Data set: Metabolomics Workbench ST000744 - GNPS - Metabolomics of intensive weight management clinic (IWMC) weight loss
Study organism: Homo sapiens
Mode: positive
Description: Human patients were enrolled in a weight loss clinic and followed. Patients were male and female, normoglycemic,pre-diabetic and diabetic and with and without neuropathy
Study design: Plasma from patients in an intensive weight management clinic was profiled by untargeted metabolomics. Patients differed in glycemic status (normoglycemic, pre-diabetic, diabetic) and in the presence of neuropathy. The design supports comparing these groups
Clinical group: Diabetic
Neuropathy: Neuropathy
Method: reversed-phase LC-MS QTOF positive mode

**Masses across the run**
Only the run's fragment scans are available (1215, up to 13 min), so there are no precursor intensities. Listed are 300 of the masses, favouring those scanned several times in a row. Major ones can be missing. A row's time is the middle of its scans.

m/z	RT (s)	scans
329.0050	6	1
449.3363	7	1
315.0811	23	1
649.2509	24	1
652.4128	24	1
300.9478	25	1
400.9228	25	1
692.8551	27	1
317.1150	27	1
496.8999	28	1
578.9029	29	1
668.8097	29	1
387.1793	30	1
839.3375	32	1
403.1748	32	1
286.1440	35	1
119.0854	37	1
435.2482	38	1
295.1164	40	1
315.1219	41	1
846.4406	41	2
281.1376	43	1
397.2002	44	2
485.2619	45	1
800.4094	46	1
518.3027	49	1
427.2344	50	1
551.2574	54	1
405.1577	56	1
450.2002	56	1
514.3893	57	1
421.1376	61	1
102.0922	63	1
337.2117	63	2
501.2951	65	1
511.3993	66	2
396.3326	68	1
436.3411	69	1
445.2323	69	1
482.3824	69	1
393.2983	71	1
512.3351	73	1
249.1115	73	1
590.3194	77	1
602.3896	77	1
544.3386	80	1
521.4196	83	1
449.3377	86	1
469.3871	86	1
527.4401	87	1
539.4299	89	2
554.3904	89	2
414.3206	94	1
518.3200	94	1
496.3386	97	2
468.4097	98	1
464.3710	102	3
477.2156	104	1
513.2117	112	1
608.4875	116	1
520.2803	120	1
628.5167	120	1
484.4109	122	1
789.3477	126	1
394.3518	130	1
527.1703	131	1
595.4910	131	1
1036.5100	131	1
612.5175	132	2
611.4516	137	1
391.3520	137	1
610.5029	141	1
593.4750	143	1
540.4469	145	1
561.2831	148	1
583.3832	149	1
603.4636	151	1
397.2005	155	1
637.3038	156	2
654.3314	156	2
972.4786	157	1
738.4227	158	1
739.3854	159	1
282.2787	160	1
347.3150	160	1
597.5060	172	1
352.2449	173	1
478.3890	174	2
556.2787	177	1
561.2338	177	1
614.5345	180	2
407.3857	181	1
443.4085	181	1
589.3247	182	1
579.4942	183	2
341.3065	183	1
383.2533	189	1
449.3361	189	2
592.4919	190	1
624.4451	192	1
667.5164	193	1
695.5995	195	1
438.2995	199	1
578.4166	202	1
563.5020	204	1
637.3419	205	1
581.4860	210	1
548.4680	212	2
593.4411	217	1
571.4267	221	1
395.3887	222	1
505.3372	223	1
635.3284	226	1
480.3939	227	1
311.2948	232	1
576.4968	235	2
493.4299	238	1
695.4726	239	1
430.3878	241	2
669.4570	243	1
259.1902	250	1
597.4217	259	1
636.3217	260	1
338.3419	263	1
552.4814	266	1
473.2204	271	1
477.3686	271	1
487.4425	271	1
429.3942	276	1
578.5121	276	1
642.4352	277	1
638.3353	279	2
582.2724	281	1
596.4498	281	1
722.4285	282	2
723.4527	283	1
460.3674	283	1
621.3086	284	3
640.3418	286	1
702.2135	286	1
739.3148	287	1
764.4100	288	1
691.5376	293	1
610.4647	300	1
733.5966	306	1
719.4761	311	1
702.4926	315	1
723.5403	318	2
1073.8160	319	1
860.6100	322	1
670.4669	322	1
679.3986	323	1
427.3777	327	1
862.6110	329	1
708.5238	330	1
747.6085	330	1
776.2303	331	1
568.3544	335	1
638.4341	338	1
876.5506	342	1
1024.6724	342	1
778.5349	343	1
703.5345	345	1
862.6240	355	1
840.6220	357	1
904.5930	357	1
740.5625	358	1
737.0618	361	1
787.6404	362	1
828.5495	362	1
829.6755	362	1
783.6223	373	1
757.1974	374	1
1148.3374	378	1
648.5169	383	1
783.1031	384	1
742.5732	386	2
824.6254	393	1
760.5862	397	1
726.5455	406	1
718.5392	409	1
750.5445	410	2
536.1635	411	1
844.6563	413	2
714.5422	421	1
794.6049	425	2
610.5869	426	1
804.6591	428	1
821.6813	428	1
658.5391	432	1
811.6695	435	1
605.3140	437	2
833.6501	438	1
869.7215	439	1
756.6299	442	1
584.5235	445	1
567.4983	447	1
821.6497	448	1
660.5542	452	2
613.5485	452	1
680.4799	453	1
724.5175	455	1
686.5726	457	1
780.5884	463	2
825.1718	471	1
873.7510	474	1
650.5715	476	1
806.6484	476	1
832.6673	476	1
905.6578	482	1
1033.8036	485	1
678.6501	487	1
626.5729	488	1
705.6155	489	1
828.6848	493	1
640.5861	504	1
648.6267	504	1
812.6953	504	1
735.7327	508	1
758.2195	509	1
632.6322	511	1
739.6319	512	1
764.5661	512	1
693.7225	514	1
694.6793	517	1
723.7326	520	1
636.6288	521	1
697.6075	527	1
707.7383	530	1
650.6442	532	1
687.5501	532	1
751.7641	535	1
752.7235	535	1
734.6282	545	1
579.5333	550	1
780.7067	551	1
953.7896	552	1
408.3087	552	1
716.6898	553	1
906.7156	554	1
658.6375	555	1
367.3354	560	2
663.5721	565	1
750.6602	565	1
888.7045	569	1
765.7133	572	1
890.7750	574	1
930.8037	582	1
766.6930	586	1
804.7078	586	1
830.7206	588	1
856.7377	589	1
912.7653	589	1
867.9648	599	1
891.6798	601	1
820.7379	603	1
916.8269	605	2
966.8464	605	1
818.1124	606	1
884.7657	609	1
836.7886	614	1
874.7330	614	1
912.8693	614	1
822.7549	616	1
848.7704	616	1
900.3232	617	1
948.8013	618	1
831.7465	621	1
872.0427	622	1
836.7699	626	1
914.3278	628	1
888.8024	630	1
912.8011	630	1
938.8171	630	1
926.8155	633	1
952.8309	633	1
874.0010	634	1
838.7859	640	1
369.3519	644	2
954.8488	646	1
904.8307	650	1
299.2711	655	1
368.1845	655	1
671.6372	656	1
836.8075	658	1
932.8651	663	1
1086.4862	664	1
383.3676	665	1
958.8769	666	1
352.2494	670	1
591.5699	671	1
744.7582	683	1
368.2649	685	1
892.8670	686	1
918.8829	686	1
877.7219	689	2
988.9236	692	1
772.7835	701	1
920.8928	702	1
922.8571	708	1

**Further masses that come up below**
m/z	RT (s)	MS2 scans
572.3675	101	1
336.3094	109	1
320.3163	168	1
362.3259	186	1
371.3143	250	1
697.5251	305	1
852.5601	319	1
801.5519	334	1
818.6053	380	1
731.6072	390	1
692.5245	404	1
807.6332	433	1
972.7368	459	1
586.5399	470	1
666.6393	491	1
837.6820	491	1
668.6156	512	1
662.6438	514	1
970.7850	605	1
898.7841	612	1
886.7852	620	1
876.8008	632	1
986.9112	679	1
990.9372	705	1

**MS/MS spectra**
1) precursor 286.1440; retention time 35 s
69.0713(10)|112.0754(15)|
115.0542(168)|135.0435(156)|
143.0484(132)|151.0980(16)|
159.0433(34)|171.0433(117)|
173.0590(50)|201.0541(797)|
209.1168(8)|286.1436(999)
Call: Assigned ions: 201.0541 C12H9O3+, 135.0435 C8H7O2+, 115.0542 C9H7+. Piperine, C17H19NO3, [M+H]+, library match (level 2). SMILES O=C(C=CC=Cc1ccc2c(c1)OCO2)N1CCCCC1. Belongs to Alkaloids and derivatives.

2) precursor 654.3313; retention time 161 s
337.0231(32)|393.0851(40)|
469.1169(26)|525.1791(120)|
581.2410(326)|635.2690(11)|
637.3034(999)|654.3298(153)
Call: Precursor loses NH3 to 637.3034. Peaks explained: 637.3034 C33H51O8P2+, 581.2410 C29H43O8P2+, 525.1791 C25H35O8P2+. Tentatively CC(C)(C)c1ccc(OP2(=O)OCC3(CO2)COP(=O)(Oc2ccc(C(C)(C)C)cc2C(C)(C)C)OC3)c(C(C)(C)C)c1 (C33H50O8P2, [M+NH4]+). Confidence 0.63.
Candidates for C33H50O8P2 [M+NH4]+, with the chance of each:
- CC(C)(C)c1ccc(OP2(=O)OCC3(CO2)COP(=O)(Oc2ccc(C(C)(C)C)cc2C(C)(C)C)OC3)c(C(C)(C)C)c1 0.63
- something else 0.37

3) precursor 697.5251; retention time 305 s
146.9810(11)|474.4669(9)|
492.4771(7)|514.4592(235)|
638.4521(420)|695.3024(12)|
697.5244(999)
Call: Lipid SM 32:1;O2 (C37H75N2O6P, [M+Na]+); chains and positions are not fixed. Confidence 0.96.

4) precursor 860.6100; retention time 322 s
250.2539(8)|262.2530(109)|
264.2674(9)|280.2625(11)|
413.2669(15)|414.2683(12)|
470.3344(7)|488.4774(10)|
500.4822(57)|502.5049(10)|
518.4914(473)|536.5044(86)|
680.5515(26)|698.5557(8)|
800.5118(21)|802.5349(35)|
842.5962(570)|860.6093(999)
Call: Precursor loses H2O to 842.5962, C12H20O10 to 536.5044. Peaks explained: 842.5962 C46H84NO12+, 802.5349 C42H76NO13+, 536.5044 C34H66NO3+, 518.4914 C34H64NO2+, 500.4822 C34H62NO+, 262.2530 C18H32N+. Tentatively the lipid Hex2Cer 34:2;O2 (C46H85NO13, [M+H]+). Confidence 0.82.

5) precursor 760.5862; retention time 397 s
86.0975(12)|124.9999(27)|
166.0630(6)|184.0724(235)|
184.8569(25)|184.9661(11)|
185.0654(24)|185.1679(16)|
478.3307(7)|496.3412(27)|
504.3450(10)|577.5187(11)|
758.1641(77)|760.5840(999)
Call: Assigned ions: 496.3412 C24H51NO7P+, 184.0724 C5H15NO4P+, 124.9999 C2H6O4P+. [M+H]+ of PC 34:1, C42H82NO8P (rule-based lipid annotation).

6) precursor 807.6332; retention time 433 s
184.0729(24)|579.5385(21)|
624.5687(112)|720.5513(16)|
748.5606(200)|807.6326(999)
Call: Lipid SM 40:2;O2 (C45H89N2O6P, [M+Na]+); chains and positions are not fixed. Confidence 0.99.

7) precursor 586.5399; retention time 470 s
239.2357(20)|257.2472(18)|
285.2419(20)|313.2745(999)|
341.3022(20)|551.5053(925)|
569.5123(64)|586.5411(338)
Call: Fragments: 569.5123 C35H69O5+, 551.5053 C35H67O4+, 313.2745 C19H37O3+. diacylglycerol; DG 16:0_16:0; C35H68O5; [M+NH4]+.

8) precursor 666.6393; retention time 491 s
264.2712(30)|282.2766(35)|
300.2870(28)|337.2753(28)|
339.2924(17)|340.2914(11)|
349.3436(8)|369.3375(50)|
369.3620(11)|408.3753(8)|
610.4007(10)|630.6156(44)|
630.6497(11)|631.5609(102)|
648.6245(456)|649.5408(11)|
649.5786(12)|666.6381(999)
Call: Fragment formulas: 648.6245 C42H82NO3+, 630.6156 C42H80NO2+, 369.3375 C23H45O3+, 337.2753 C21H37O3+. Probably Cer 42:1;O3, C42H83NO4, as [M+H]+. Confidence 0.89.

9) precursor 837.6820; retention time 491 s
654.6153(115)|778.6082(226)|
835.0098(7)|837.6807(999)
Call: Lipid SM 42:1;O2 (C47H95N2O6P, [M+Na]+); chains and positions are not fixed. Confidence 0.94.

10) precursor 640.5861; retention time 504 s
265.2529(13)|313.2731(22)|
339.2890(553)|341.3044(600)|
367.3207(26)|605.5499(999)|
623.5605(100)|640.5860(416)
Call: DG 18:0_18:1, C39H74O5, [M+NH4]+; diacylglycerol by its class-specific fragments.

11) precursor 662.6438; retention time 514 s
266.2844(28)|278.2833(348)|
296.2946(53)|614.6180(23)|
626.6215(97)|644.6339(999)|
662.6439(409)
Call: Precursor loses H2O to 644.6339. Assigned product ions: 644.6339 C43H82NO2+, 626.6215 C43H80NO+, 278.2833 C19H36N+. Tentatively the lipid Cer 43:2;O2 (C43H83NO3, [M+H]+). Confidence 0.59.

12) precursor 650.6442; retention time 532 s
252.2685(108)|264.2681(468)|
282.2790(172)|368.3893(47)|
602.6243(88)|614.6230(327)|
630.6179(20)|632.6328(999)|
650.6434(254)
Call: Fragment formulas: 632.6328 C42H82NO2+, 614.6230 C42H80NO+, 602.6243 C41H80NO+, 282.2790 C18H36NO+, 264.2681 C18H34N+, 252.2685 C17H34N+. Fragments are those of a ceramide. Mass fits Cer 18:1;O2/24:0, C42H83NO3, as [M+H]+.

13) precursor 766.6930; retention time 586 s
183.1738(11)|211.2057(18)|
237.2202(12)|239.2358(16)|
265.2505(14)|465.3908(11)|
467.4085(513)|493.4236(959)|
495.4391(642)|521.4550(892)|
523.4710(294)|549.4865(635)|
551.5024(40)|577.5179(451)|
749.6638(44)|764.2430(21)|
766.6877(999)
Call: Assigned product ions: 577.5179 C37H69O4+, 549.4865 C35H65O4+, 521.4550 C33H61O4+, 495.4391 C31H59O4+, 493.4236 C31H57O4+, 467.4085 C29H55O4+. Lipid: TG 44:1 (C47H88O6, [M+NH4]+).

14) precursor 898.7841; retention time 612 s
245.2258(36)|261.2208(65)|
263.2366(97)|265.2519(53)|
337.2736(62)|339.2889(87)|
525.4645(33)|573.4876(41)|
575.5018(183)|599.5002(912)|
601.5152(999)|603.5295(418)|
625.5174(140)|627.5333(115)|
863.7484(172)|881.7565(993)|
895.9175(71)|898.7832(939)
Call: Assigned ions: 881.7565 C57H101O6+, 601.5152 C39H69O4+. Level 3: TG 54:5 | C57H100O6 | [M+NH4]+.

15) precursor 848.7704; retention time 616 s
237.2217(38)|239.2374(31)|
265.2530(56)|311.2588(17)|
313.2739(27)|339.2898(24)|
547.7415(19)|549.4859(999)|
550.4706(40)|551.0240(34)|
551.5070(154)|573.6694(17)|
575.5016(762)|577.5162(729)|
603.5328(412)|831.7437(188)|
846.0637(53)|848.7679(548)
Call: Level 3: TG 50:2 | C53H98O6 | [M+NH4]+.

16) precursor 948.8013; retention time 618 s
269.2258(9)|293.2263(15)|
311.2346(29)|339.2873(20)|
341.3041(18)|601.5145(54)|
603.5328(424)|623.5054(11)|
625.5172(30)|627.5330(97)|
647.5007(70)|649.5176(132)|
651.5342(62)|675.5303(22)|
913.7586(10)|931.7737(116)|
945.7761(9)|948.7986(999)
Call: Fragments: 931.7737 C61H103O6+, 651.5342 C43H71O4+, 649.5176 C43H69O4+, 647.5007 C43H67O4+, 627.5330 C41H71O4+, 603.5328 C39H71O4+. triacylglycerol; TG 58:8; C61H102O6; [M+NH4]+.

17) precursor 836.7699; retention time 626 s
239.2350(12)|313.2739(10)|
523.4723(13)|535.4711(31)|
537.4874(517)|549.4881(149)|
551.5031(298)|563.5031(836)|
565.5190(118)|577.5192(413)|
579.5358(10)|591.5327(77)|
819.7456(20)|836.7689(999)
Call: Peaks explained: 577.5192 C37H69O4+, 563.5031 C36H67O4+, 551.5031 C35H67O4+, 537.4874 C34H65O4+. [M+NH4]+ of TG 49:1, C52H98O6 (rule-based lipid annotation).

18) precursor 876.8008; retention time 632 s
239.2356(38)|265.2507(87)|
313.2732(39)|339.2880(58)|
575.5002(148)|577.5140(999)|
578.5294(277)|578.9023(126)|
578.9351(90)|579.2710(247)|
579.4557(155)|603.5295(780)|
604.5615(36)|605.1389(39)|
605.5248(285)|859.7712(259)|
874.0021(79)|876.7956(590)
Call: Fragments: 859.7712 C55H103O6+, 575.5002 C37H67O4+, 339.2880 C21H39O3+, 265.2507 C18H33O+. triacylglycerol; TG 52:2; C55H102O6; [M+NH4]+.

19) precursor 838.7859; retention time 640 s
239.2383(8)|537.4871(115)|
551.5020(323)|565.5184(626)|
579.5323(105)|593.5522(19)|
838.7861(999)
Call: Assigned ions: 579.5323 C37H71O4+, 565.5184 C36H69O4+, 551.5020 C35H67O4+, 537.4871 C34H65O4+. Level 3: TG 49:0 | C52H100O6 | [M+NH4]+.

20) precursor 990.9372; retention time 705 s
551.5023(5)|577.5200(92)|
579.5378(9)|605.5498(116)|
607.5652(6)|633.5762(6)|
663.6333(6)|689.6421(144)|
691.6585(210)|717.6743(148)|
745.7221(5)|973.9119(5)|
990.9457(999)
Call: Assigned product ions: 717.6743 C47H89O4+, 691.6585 C45H87O4+, 689.6421 C45H85O4+, 605.5498 C39H73O4+. Level 3: TG 60:1 | C63H120O6 | [M+NH4]+.

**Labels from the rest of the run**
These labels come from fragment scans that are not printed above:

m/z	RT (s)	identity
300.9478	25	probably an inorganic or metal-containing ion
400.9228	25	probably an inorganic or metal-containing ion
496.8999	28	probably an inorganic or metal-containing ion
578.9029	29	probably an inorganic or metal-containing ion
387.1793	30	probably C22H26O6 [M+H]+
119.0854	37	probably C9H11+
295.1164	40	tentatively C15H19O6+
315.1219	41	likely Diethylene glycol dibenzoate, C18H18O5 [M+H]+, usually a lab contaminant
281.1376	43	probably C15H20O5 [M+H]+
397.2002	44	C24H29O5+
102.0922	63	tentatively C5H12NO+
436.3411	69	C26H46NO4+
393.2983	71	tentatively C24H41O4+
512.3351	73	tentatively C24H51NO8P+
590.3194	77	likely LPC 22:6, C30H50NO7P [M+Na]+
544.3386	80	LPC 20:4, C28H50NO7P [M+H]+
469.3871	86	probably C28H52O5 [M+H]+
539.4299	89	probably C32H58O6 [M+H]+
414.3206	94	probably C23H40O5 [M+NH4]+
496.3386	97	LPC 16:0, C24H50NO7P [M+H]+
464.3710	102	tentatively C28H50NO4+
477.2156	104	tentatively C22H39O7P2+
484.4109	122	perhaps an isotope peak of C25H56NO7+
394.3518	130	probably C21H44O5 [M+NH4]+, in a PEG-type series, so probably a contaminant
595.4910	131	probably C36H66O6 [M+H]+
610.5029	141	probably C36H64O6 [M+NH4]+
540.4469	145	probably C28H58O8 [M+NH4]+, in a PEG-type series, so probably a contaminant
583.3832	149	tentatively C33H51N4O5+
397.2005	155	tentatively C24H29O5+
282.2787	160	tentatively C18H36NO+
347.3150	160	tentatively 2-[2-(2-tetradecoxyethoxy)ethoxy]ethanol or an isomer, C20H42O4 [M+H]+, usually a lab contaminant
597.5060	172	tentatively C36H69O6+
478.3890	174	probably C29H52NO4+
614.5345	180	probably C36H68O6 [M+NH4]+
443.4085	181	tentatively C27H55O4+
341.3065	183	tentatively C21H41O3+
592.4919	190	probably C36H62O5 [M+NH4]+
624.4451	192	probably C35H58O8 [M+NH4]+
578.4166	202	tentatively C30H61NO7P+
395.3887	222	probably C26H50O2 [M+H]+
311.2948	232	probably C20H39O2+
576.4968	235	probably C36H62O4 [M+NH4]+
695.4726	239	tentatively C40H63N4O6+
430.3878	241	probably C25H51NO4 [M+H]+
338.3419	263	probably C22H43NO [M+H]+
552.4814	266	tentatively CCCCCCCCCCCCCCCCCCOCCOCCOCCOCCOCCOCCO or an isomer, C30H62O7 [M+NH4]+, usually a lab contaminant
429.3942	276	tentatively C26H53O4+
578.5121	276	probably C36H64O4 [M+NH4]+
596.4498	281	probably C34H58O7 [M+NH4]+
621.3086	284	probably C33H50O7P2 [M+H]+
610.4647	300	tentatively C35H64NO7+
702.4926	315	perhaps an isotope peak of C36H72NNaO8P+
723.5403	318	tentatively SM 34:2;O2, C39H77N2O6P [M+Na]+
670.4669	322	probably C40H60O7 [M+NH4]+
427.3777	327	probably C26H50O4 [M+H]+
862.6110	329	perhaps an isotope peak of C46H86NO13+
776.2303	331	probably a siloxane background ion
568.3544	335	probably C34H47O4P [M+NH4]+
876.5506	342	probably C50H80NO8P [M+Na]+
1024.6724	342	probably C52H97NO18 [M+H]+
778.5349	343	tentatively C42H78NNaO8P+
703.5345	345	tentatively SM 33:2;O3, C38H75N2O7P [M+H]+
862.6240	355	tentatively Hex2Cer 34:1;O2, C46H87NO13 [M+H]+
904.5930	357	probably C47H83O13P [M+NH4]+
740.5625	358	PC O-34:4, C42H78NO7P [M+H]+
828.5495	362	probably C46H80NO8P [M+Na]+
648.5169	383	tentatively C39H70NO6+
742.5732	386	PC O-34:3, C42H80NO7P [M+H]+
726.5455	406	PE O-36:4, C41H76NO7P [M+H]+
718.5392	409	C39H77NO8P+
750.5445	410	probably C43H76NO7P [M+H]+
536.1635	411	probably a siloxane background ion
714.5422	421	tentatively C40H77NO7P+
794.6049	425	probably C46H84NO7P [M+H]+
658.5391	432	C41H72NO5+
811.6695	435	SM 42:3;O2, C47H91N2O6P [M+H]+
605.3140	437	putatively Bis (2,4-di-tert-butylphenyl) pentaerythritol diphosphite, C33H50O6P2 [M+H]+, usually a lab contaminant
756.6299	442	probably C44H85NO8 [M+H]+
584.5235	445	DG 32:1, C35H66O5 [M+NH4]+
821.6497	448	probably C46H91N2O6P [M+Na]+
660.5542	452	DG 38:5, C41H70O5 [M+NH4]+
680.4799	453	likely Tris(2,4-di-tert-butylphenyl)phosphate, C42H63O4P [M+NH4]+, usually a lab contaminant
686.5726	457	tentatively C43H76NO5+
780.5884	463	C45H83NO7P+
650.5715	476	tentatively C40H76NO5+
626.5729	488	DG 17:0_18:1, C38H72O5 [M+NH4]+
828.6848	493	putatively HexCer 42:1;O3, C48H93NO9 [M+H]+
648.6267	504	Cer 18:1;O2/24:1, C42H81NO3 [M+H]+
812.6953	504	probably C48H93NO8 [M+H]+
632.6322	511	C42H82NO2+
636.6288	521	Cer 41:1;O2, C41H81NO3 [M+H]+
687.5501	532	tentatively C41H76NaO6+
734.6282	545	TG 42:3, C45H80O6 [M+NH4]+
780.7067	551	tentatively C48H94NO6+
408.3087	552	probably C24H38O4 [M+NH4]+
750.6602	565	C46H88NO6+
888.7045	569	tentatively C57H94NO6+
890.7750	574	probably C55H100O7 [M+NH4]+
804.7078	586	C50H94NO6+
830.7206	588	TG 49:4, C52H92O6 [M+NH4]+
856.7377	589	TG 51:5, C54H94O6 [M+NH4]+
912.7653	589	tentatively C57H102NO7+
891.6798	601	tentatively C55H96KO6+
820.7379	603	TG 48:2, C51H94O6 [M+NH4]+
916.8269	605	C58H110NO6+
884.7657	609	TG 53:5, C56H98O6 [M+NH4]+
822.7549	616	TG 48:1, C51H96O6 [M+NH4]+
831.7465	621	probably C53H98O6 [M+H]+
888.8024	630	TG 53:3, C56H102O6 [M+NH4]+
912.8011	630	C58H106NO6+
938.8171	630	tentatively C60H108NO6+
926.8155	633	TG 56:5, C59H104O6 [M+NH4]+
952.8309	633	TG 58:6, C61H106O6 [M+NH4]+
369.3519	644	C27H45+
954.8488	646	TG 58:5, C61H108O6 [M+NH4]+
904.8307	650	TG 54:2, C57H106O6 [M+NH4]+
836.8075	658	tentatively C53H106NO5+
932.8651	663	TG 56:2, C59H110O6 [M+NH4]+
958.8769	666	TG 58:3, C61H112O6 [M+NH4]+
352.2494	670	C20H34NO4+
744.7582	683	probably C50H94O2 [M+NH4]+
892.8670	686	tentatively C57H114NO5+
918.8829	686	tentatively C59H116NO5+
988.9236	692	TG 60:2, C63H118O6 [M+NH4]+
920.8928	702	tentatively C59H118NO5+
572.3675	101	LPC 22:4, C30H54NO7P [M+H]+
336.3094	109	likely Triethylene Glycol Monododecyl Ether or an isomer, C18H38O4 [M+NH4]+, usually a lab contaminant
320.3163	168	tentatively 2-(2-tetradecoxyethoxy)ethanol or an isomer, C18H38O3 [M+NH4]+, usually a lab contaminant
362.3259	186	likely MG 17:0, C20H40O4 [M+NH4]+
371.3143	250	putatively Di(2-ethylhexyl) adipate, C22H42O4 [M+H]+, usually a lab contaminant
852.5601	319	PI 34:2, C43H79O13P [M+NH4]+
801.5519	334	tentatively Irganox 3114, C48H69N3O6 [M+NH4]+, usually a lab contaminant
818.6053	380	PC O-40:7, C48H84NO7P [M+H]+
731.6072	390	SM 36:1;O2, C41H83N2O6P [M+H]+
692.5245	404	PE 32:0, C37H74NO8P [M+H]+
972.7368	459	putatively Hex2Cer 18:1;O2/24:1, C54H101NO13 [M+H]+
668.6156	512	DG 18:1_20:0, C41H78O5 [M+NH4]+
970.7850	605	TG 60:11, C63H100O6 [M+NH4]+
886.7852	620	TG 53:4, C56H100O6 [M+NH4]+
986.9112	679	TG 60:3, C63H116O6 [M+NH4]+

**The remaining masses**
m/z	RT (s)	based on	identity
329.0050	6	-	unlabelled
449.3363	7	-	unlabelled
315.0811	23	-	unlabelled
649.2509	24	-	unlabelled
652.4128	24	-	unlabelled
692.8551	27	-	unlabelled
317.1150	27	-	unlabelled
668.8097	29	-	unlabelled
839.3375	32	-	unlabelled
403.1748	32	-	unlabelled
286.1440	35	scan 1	putatively Piperine, C17H19NO3 [M+H]+
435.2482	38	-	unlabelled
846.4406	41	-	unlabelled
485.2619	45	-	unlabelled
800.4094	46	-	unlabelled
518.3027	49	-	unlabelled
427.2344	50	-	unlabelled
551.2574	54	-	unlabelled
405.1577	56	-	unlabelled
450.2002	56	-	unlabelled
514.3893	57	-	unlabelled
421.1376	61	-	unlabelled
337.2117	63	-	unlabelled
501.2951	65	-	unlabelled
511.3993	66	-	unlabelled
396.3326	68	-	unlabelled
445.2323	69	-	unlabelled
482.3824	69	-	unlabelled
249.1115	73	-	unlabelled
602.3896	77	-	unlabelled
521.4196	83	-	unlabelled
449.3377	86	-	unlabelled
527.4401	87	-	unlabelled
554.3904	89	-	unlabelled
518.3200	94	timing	probably [M+Na]+ of the molecule that gives 496.3386 (LPC 16:0)
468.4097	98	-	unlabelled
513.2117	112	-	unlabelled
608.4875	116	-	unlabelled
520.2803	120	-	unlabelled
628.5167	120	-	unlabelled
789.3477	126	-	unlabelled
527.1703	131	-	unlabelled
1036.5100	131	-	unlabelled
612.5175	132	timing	probably [M+NH4]+ of the molecule that gives 595.4910 (C36H66O6)
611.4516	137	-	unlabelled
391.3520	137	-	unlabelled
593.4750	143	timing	probably [M+H]+ of the molecule that gives 610.5029 (C36H64O6)
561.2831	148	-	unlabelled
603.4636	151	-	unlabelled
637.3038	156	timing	probably [M+H]+ of the molecule that gives 654.3314 (C33H50O8P2), usually a lab contaminant
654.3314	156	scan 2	tentatively CC(C)(C)c1ccc(OP2(=O)OCC3(CO2)COP(=O)(Oc2ccc(C(C)(C)C)cc2C(C)(C)C)OC3)c(C(C)(C)C)c1, C33H50O8P2 [M+NH4]+, usually a lab contaminant
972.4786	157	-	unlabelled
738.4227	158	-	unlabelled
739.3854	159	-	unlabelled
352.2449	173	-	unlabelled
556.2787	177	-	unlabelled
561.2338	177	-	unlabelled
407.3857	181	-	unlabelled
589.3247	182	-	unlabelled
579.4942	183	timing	probably [M+H-H2O]+ of the molecule that gives 614.5345 (C36H68O6)
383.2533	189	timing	probably [M+K]+ of the molecule that gives 362.3259 (likely MG 17:0)
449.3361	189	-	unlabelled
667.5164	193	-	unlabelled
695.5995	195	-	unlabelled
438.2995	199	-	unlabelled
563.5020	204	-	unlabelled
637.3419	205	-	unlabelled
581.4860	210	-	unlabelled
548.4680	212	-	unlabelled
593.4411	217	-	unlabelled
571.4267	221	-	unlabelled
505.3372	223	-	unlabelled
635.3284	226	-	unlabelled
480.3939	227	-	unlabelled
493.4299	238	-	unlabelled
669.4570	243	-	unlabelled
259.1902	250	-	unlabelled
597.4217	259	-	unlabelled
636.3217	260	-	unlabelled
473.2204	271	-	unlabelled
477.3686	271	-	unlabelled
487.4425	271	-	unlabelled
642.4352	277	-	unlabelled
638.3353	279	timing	probably [M+NH4]+ of the molecule that gives 621.3086 (C33H50O7P2)
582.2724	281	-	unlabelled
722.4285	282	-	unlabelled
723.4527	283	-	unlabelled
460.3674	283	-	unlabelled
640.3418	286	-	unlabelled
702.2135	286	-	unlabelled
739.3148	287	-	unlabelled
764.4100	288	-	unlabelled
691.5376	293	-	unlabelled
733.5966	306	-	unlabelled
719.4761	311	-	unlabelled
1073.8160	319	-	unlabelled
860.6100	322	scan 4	tentatively Hex2Cer 34:2;O2, C46H85NO13 [M+H]+
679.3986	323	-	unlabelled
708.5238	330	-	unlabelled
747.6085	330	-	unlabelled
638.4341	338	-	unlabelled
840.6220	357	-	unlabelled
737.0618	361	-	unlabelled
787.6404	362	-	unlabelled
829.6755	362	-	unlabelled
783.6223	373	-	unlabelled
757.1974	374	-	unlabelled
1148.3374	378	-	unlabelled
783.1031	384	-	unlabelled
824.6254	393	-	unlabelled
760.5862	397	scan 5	PC 34:1, C42H82NO8P [M+H]+
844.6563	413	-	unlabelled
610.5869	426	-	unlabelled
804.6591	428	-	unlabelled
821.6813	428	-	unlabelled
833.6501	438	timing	probably [M+Na]+ of the molecule that gives 811.6695 (SM 42:3;O2)
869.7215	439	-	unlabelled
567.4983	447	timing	probably [M+H]+ of the molecule that gives 584.5235 (DG 32:1)
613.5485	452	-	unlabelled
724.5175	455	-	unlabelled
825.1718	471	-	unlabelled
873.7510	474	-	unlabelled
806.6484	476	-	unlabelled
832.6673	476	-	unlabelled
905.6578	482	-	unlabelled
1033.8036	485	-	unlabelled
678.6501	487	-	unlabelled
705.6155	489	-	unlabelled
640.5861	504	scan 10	DG 18:0_18:1, C39H74O5 [M+NH4]+
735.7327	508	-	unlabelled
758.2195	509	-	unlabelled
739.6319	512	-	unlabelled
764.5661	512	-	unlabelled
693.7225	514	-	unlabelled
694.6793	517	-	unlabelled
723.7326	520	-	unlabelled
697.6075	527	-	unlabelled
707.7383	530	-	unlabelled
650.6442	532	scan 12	Cer 18:1;O2/24:0, C42H83NO3 [M+H]+
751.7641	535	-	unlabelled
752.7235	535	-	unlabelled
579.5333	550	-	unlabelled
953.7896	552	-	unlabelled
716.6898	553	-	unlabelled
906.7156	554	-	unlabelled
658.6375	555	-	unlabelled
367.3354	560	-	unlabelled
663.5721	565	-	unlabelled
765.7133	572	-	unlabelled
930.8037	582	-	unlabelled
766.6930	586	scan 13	TG 44:1, C47H88O6 [M+NH4]+
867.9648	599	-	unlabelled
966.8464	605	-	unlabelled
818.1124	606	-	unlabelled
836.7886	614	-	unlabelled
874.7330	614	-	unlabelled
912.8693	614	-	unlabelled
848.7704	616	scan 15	TG 50:2, C53H98O6 [M+NH4]+
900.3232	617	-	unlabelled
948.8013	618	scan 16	TG 58:8, C61H102O6 [M+NH4]+
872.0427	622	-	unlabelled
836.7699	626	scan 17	TG 49:1, C52H98O6 [M+NH4]+
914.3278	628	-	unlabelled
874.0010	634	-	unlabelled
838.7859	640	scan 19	TG 49:0, C52H100O6 [M+NH4]+
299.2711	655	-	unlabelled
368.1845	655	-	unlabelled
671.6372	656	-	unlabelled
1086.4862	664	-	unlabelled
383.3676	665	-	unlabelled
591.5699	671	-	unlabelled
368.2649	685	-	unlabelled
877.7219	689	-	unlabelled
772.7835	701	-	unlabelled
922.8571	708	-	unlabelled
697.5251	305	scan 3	SM 32:1;O2, C37H75N2O6P [M+Na]+
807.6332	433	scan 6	SM 40:2;O2, C45H89N2O6P [M+Na]+
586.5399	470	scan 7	DG 16:0_16:0, C35H68O5 [M+NH4]+
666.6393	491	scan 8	likely Cer 42:1;O3, C42H83NO4 [M+H]+
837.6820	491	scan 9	SM 42:1;O2, C47H95N2O6P [M+Na]+
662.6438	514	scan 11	tentatively Cer 43:2;O2, C43H83NO3 [M+H]+
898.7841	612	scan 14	TG 54:5, C57H100O6 [M+NH4]+
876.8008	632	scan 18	TG 52:2, C55H102O6 [M+NH4]+
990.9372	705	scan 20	TG 60:1, C63H120O6 [M+NH4]+

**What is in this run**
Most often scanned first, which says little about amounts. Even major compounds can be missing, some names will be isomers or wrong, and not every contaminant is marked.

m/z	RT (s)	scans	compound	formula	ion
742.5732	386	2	PC O-34:3	C42H80NO7P	[M+H]+
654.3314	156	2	tentatively CC(C)(C)c1ccc(OP2(=O)OCC3(CO2)COP(=O)(Oc2ccc(C(C)(C)C)cc2C(C)(C)C)OC3)c(C(C)(C)C)c1, usually a lab contaminant	C33H50O8P2	[M+NH4]+
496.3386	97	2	LPC 16:0	C24H50NO7P	[M+H]+
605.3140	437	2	putatively Bis (2,4-di-tert-butylphenyl) pentaerythritol diphosphite, usually a lab contaminant	C33H50O6P2	[M+H]+
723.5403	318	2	tentatively SM 34:2;O2	C39H77N2O6P	[M+Na]+
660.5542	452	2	DG 38:5	C41H70O5	[M+NH4]+
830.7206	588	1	TG 49:4	C52H92O6	[M+NH4]+
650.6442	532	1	Cer 18:1;O2/24:0	C42H83NO3	[M+H]+
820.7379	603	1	TG 48:2	C51H94O6	[M+NH4]+
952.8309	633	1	TG 58:6	C61H106O6	[M+NH4]+
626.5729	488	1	DG 17:0_18:1	C38H72O5	[M+NH4]+
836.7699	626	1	TG 49:1	C52H98O6	[M+NH4]+
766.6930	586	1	TG 44:1	C47H88O6	[M+NH4]+
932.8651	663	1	TG 56:2	C59H110O6	[M+NH4]+
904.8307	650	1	TG 54:2	C57H106O6	[M+NH4]+
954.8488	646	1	TG 58:5	C61H108O6	[M+NH4]+
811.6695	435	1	SM 42:3;O2	C47H91N2O6P	[M+H]+
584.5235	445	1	DG 32:1	C35H66O5	[M+NH4]+
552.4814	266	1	tentatively CCCCCCCCCCCCCCCCCCOCCOCCOCCOCCOCCOCCO or an isomer, usually a lab contaminant	C30H62O7	[M+NH4]+
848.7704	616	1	TG 50:2	C53H98O6	[M+NH4]+
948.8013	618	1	TG 58:8	C61H102O6	[M+NH4]+
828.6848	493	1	putatively HexCer 42:1;O3	C48H93NO9	[M+H]+
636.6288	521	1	Cer 41:1;O2	C41H81NO3	[M+H]+
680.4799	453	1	likely Tris(2,4-di-tert-butylphenyl)phosphate, usually a lab contaminant	C42H63O4P	[M+NH4]+
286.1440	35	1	putatively Piperine	C17H19NO3	[M+H]+
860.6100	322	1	tentatively Hex2Cer 34:2;O2	C46H85NO13	[M+H]+
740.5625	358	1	PC O-34:4	C42H78NO7P	[M+H]+
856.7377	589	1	TG 51:5	C54H94O6	[M+NH4]+
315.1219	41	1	likely Diethylene glycol dibenzoate, usually a lab contaminant	C18H18O5	[M+H]+
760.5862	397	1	PC 34:1	C42H82NO8P	[M+H]+
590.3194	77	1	likely LPC 22:6	C30H50NO7P	[M+Na]+
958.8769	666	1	TG 58:3	C61H112O6	[M+NH4]+
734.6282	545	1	TG 42:3	C45H80O6	[M+NH4]+
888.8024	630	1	TG 53:3	C56H102O6	[M+NH4]+
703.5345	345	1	tentatively SM 33:2;O3	C38H75N2O7P	[M+H]+
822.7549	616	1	TG 48:1	C51H96O6	[M+NH4]+
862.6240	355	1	tentatively Hex2Cer 34:1;O2	C46H87NO13	[M+H]+
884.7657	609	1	TG 53:5	C56H98O6	[M+NH4]+
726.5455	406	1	PE O-36:4	C41H76NO7P	[M+H]+
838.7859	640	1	TG 49:0	C52H100O6	[M+NH4]+
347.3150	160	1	tentatively 2-[2-(2-tetradecoxyethoxy)ethoxy]ethanol or an isomer, usually a lab contaminant	C20H42O4	[M+H]+
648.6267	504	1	Cer 18:1;O2/24:1	C42H81NO3	[M+H]+
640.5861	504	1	DG 18:0_18:1	C39H74O5	[M+NH4]+
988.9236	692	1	TG 60:2	C63H118O6	[M+NH4]+
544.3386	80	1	LPC 20:4	C28H50NO7P	[M+H]+
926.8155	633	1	TG 56:5	C59H104O6	[M+NH4]+
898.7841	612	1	TG 54:5	C57H100O6	[M+NH4]+
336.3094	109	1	likely Triethylene Glycol Monododecyl Ether or an isomer, usually a lab contaminant	C18H38O4	[M+NH4]+
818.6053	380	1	PC O-40:7	C48H84NO7P	[M+H]+
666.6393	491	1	likely Cer 42:1;O3	C42H83NO4	[M+H]+
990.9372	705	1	TG 60:1	C63H120O6	[M+NH4]+
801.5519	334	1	tentatively Irganox 3114, usually a lab contaminant	C48H69N3O6	[M+NH4]+
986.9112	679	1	TG 60:3	C63H116O6	[M+NH4]+
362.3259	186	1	likely MG 17:0	C20H40O4	[M+NH4]+
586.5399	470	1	DG 16:0_16:0	C35H68O5	[M+NH4]+
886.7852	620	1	TG 53:4	C56H100O6	[M+NH4]+
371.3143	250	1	putatively Di(2-ethylhexyl) adipate, usually a lab contaminant	C22H42O4	[M+H]+
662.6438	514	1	tentatively Cer 43:2;O2	C43H83NO3	[M+H]+
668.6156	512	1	DG 18:1_20:0	C41H78O5	[M+NH4]+
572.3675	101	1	LPC 22:4	C30H54NO7P	[M+H]+
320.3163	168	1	tentatively 2-(2-tetradecoxyethoxy)ethanol or an isomer, usually a lab contaminant	C18H38O3	[M+NH4]+
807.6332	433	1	SM 40:2;O2	C45H89N2O6P	[M+Na]+
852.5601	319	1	PI 34:2	C43H79O13P	[M+NH4]+
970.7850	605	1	TG 60:11	C63H100O6	[M+NH4]+
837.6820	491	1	SM 42:1;O2	C47H95N2O6P	[M+Na]+
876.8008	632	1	TG 52:2	C55H102O6	[M+NH4]+
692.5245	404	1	PE 32:0	C37H74NO8P	[M+H]+
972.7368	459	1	putatively Hex2Cer 18:1;O2/24:1	C54H101NO13	[M+H]+
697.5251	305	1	SM 32:1;O2	C37H75N2O6P	[M+Na]+
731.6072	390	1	SM 36:1;O2	C41H83N2O6P	[M+H]+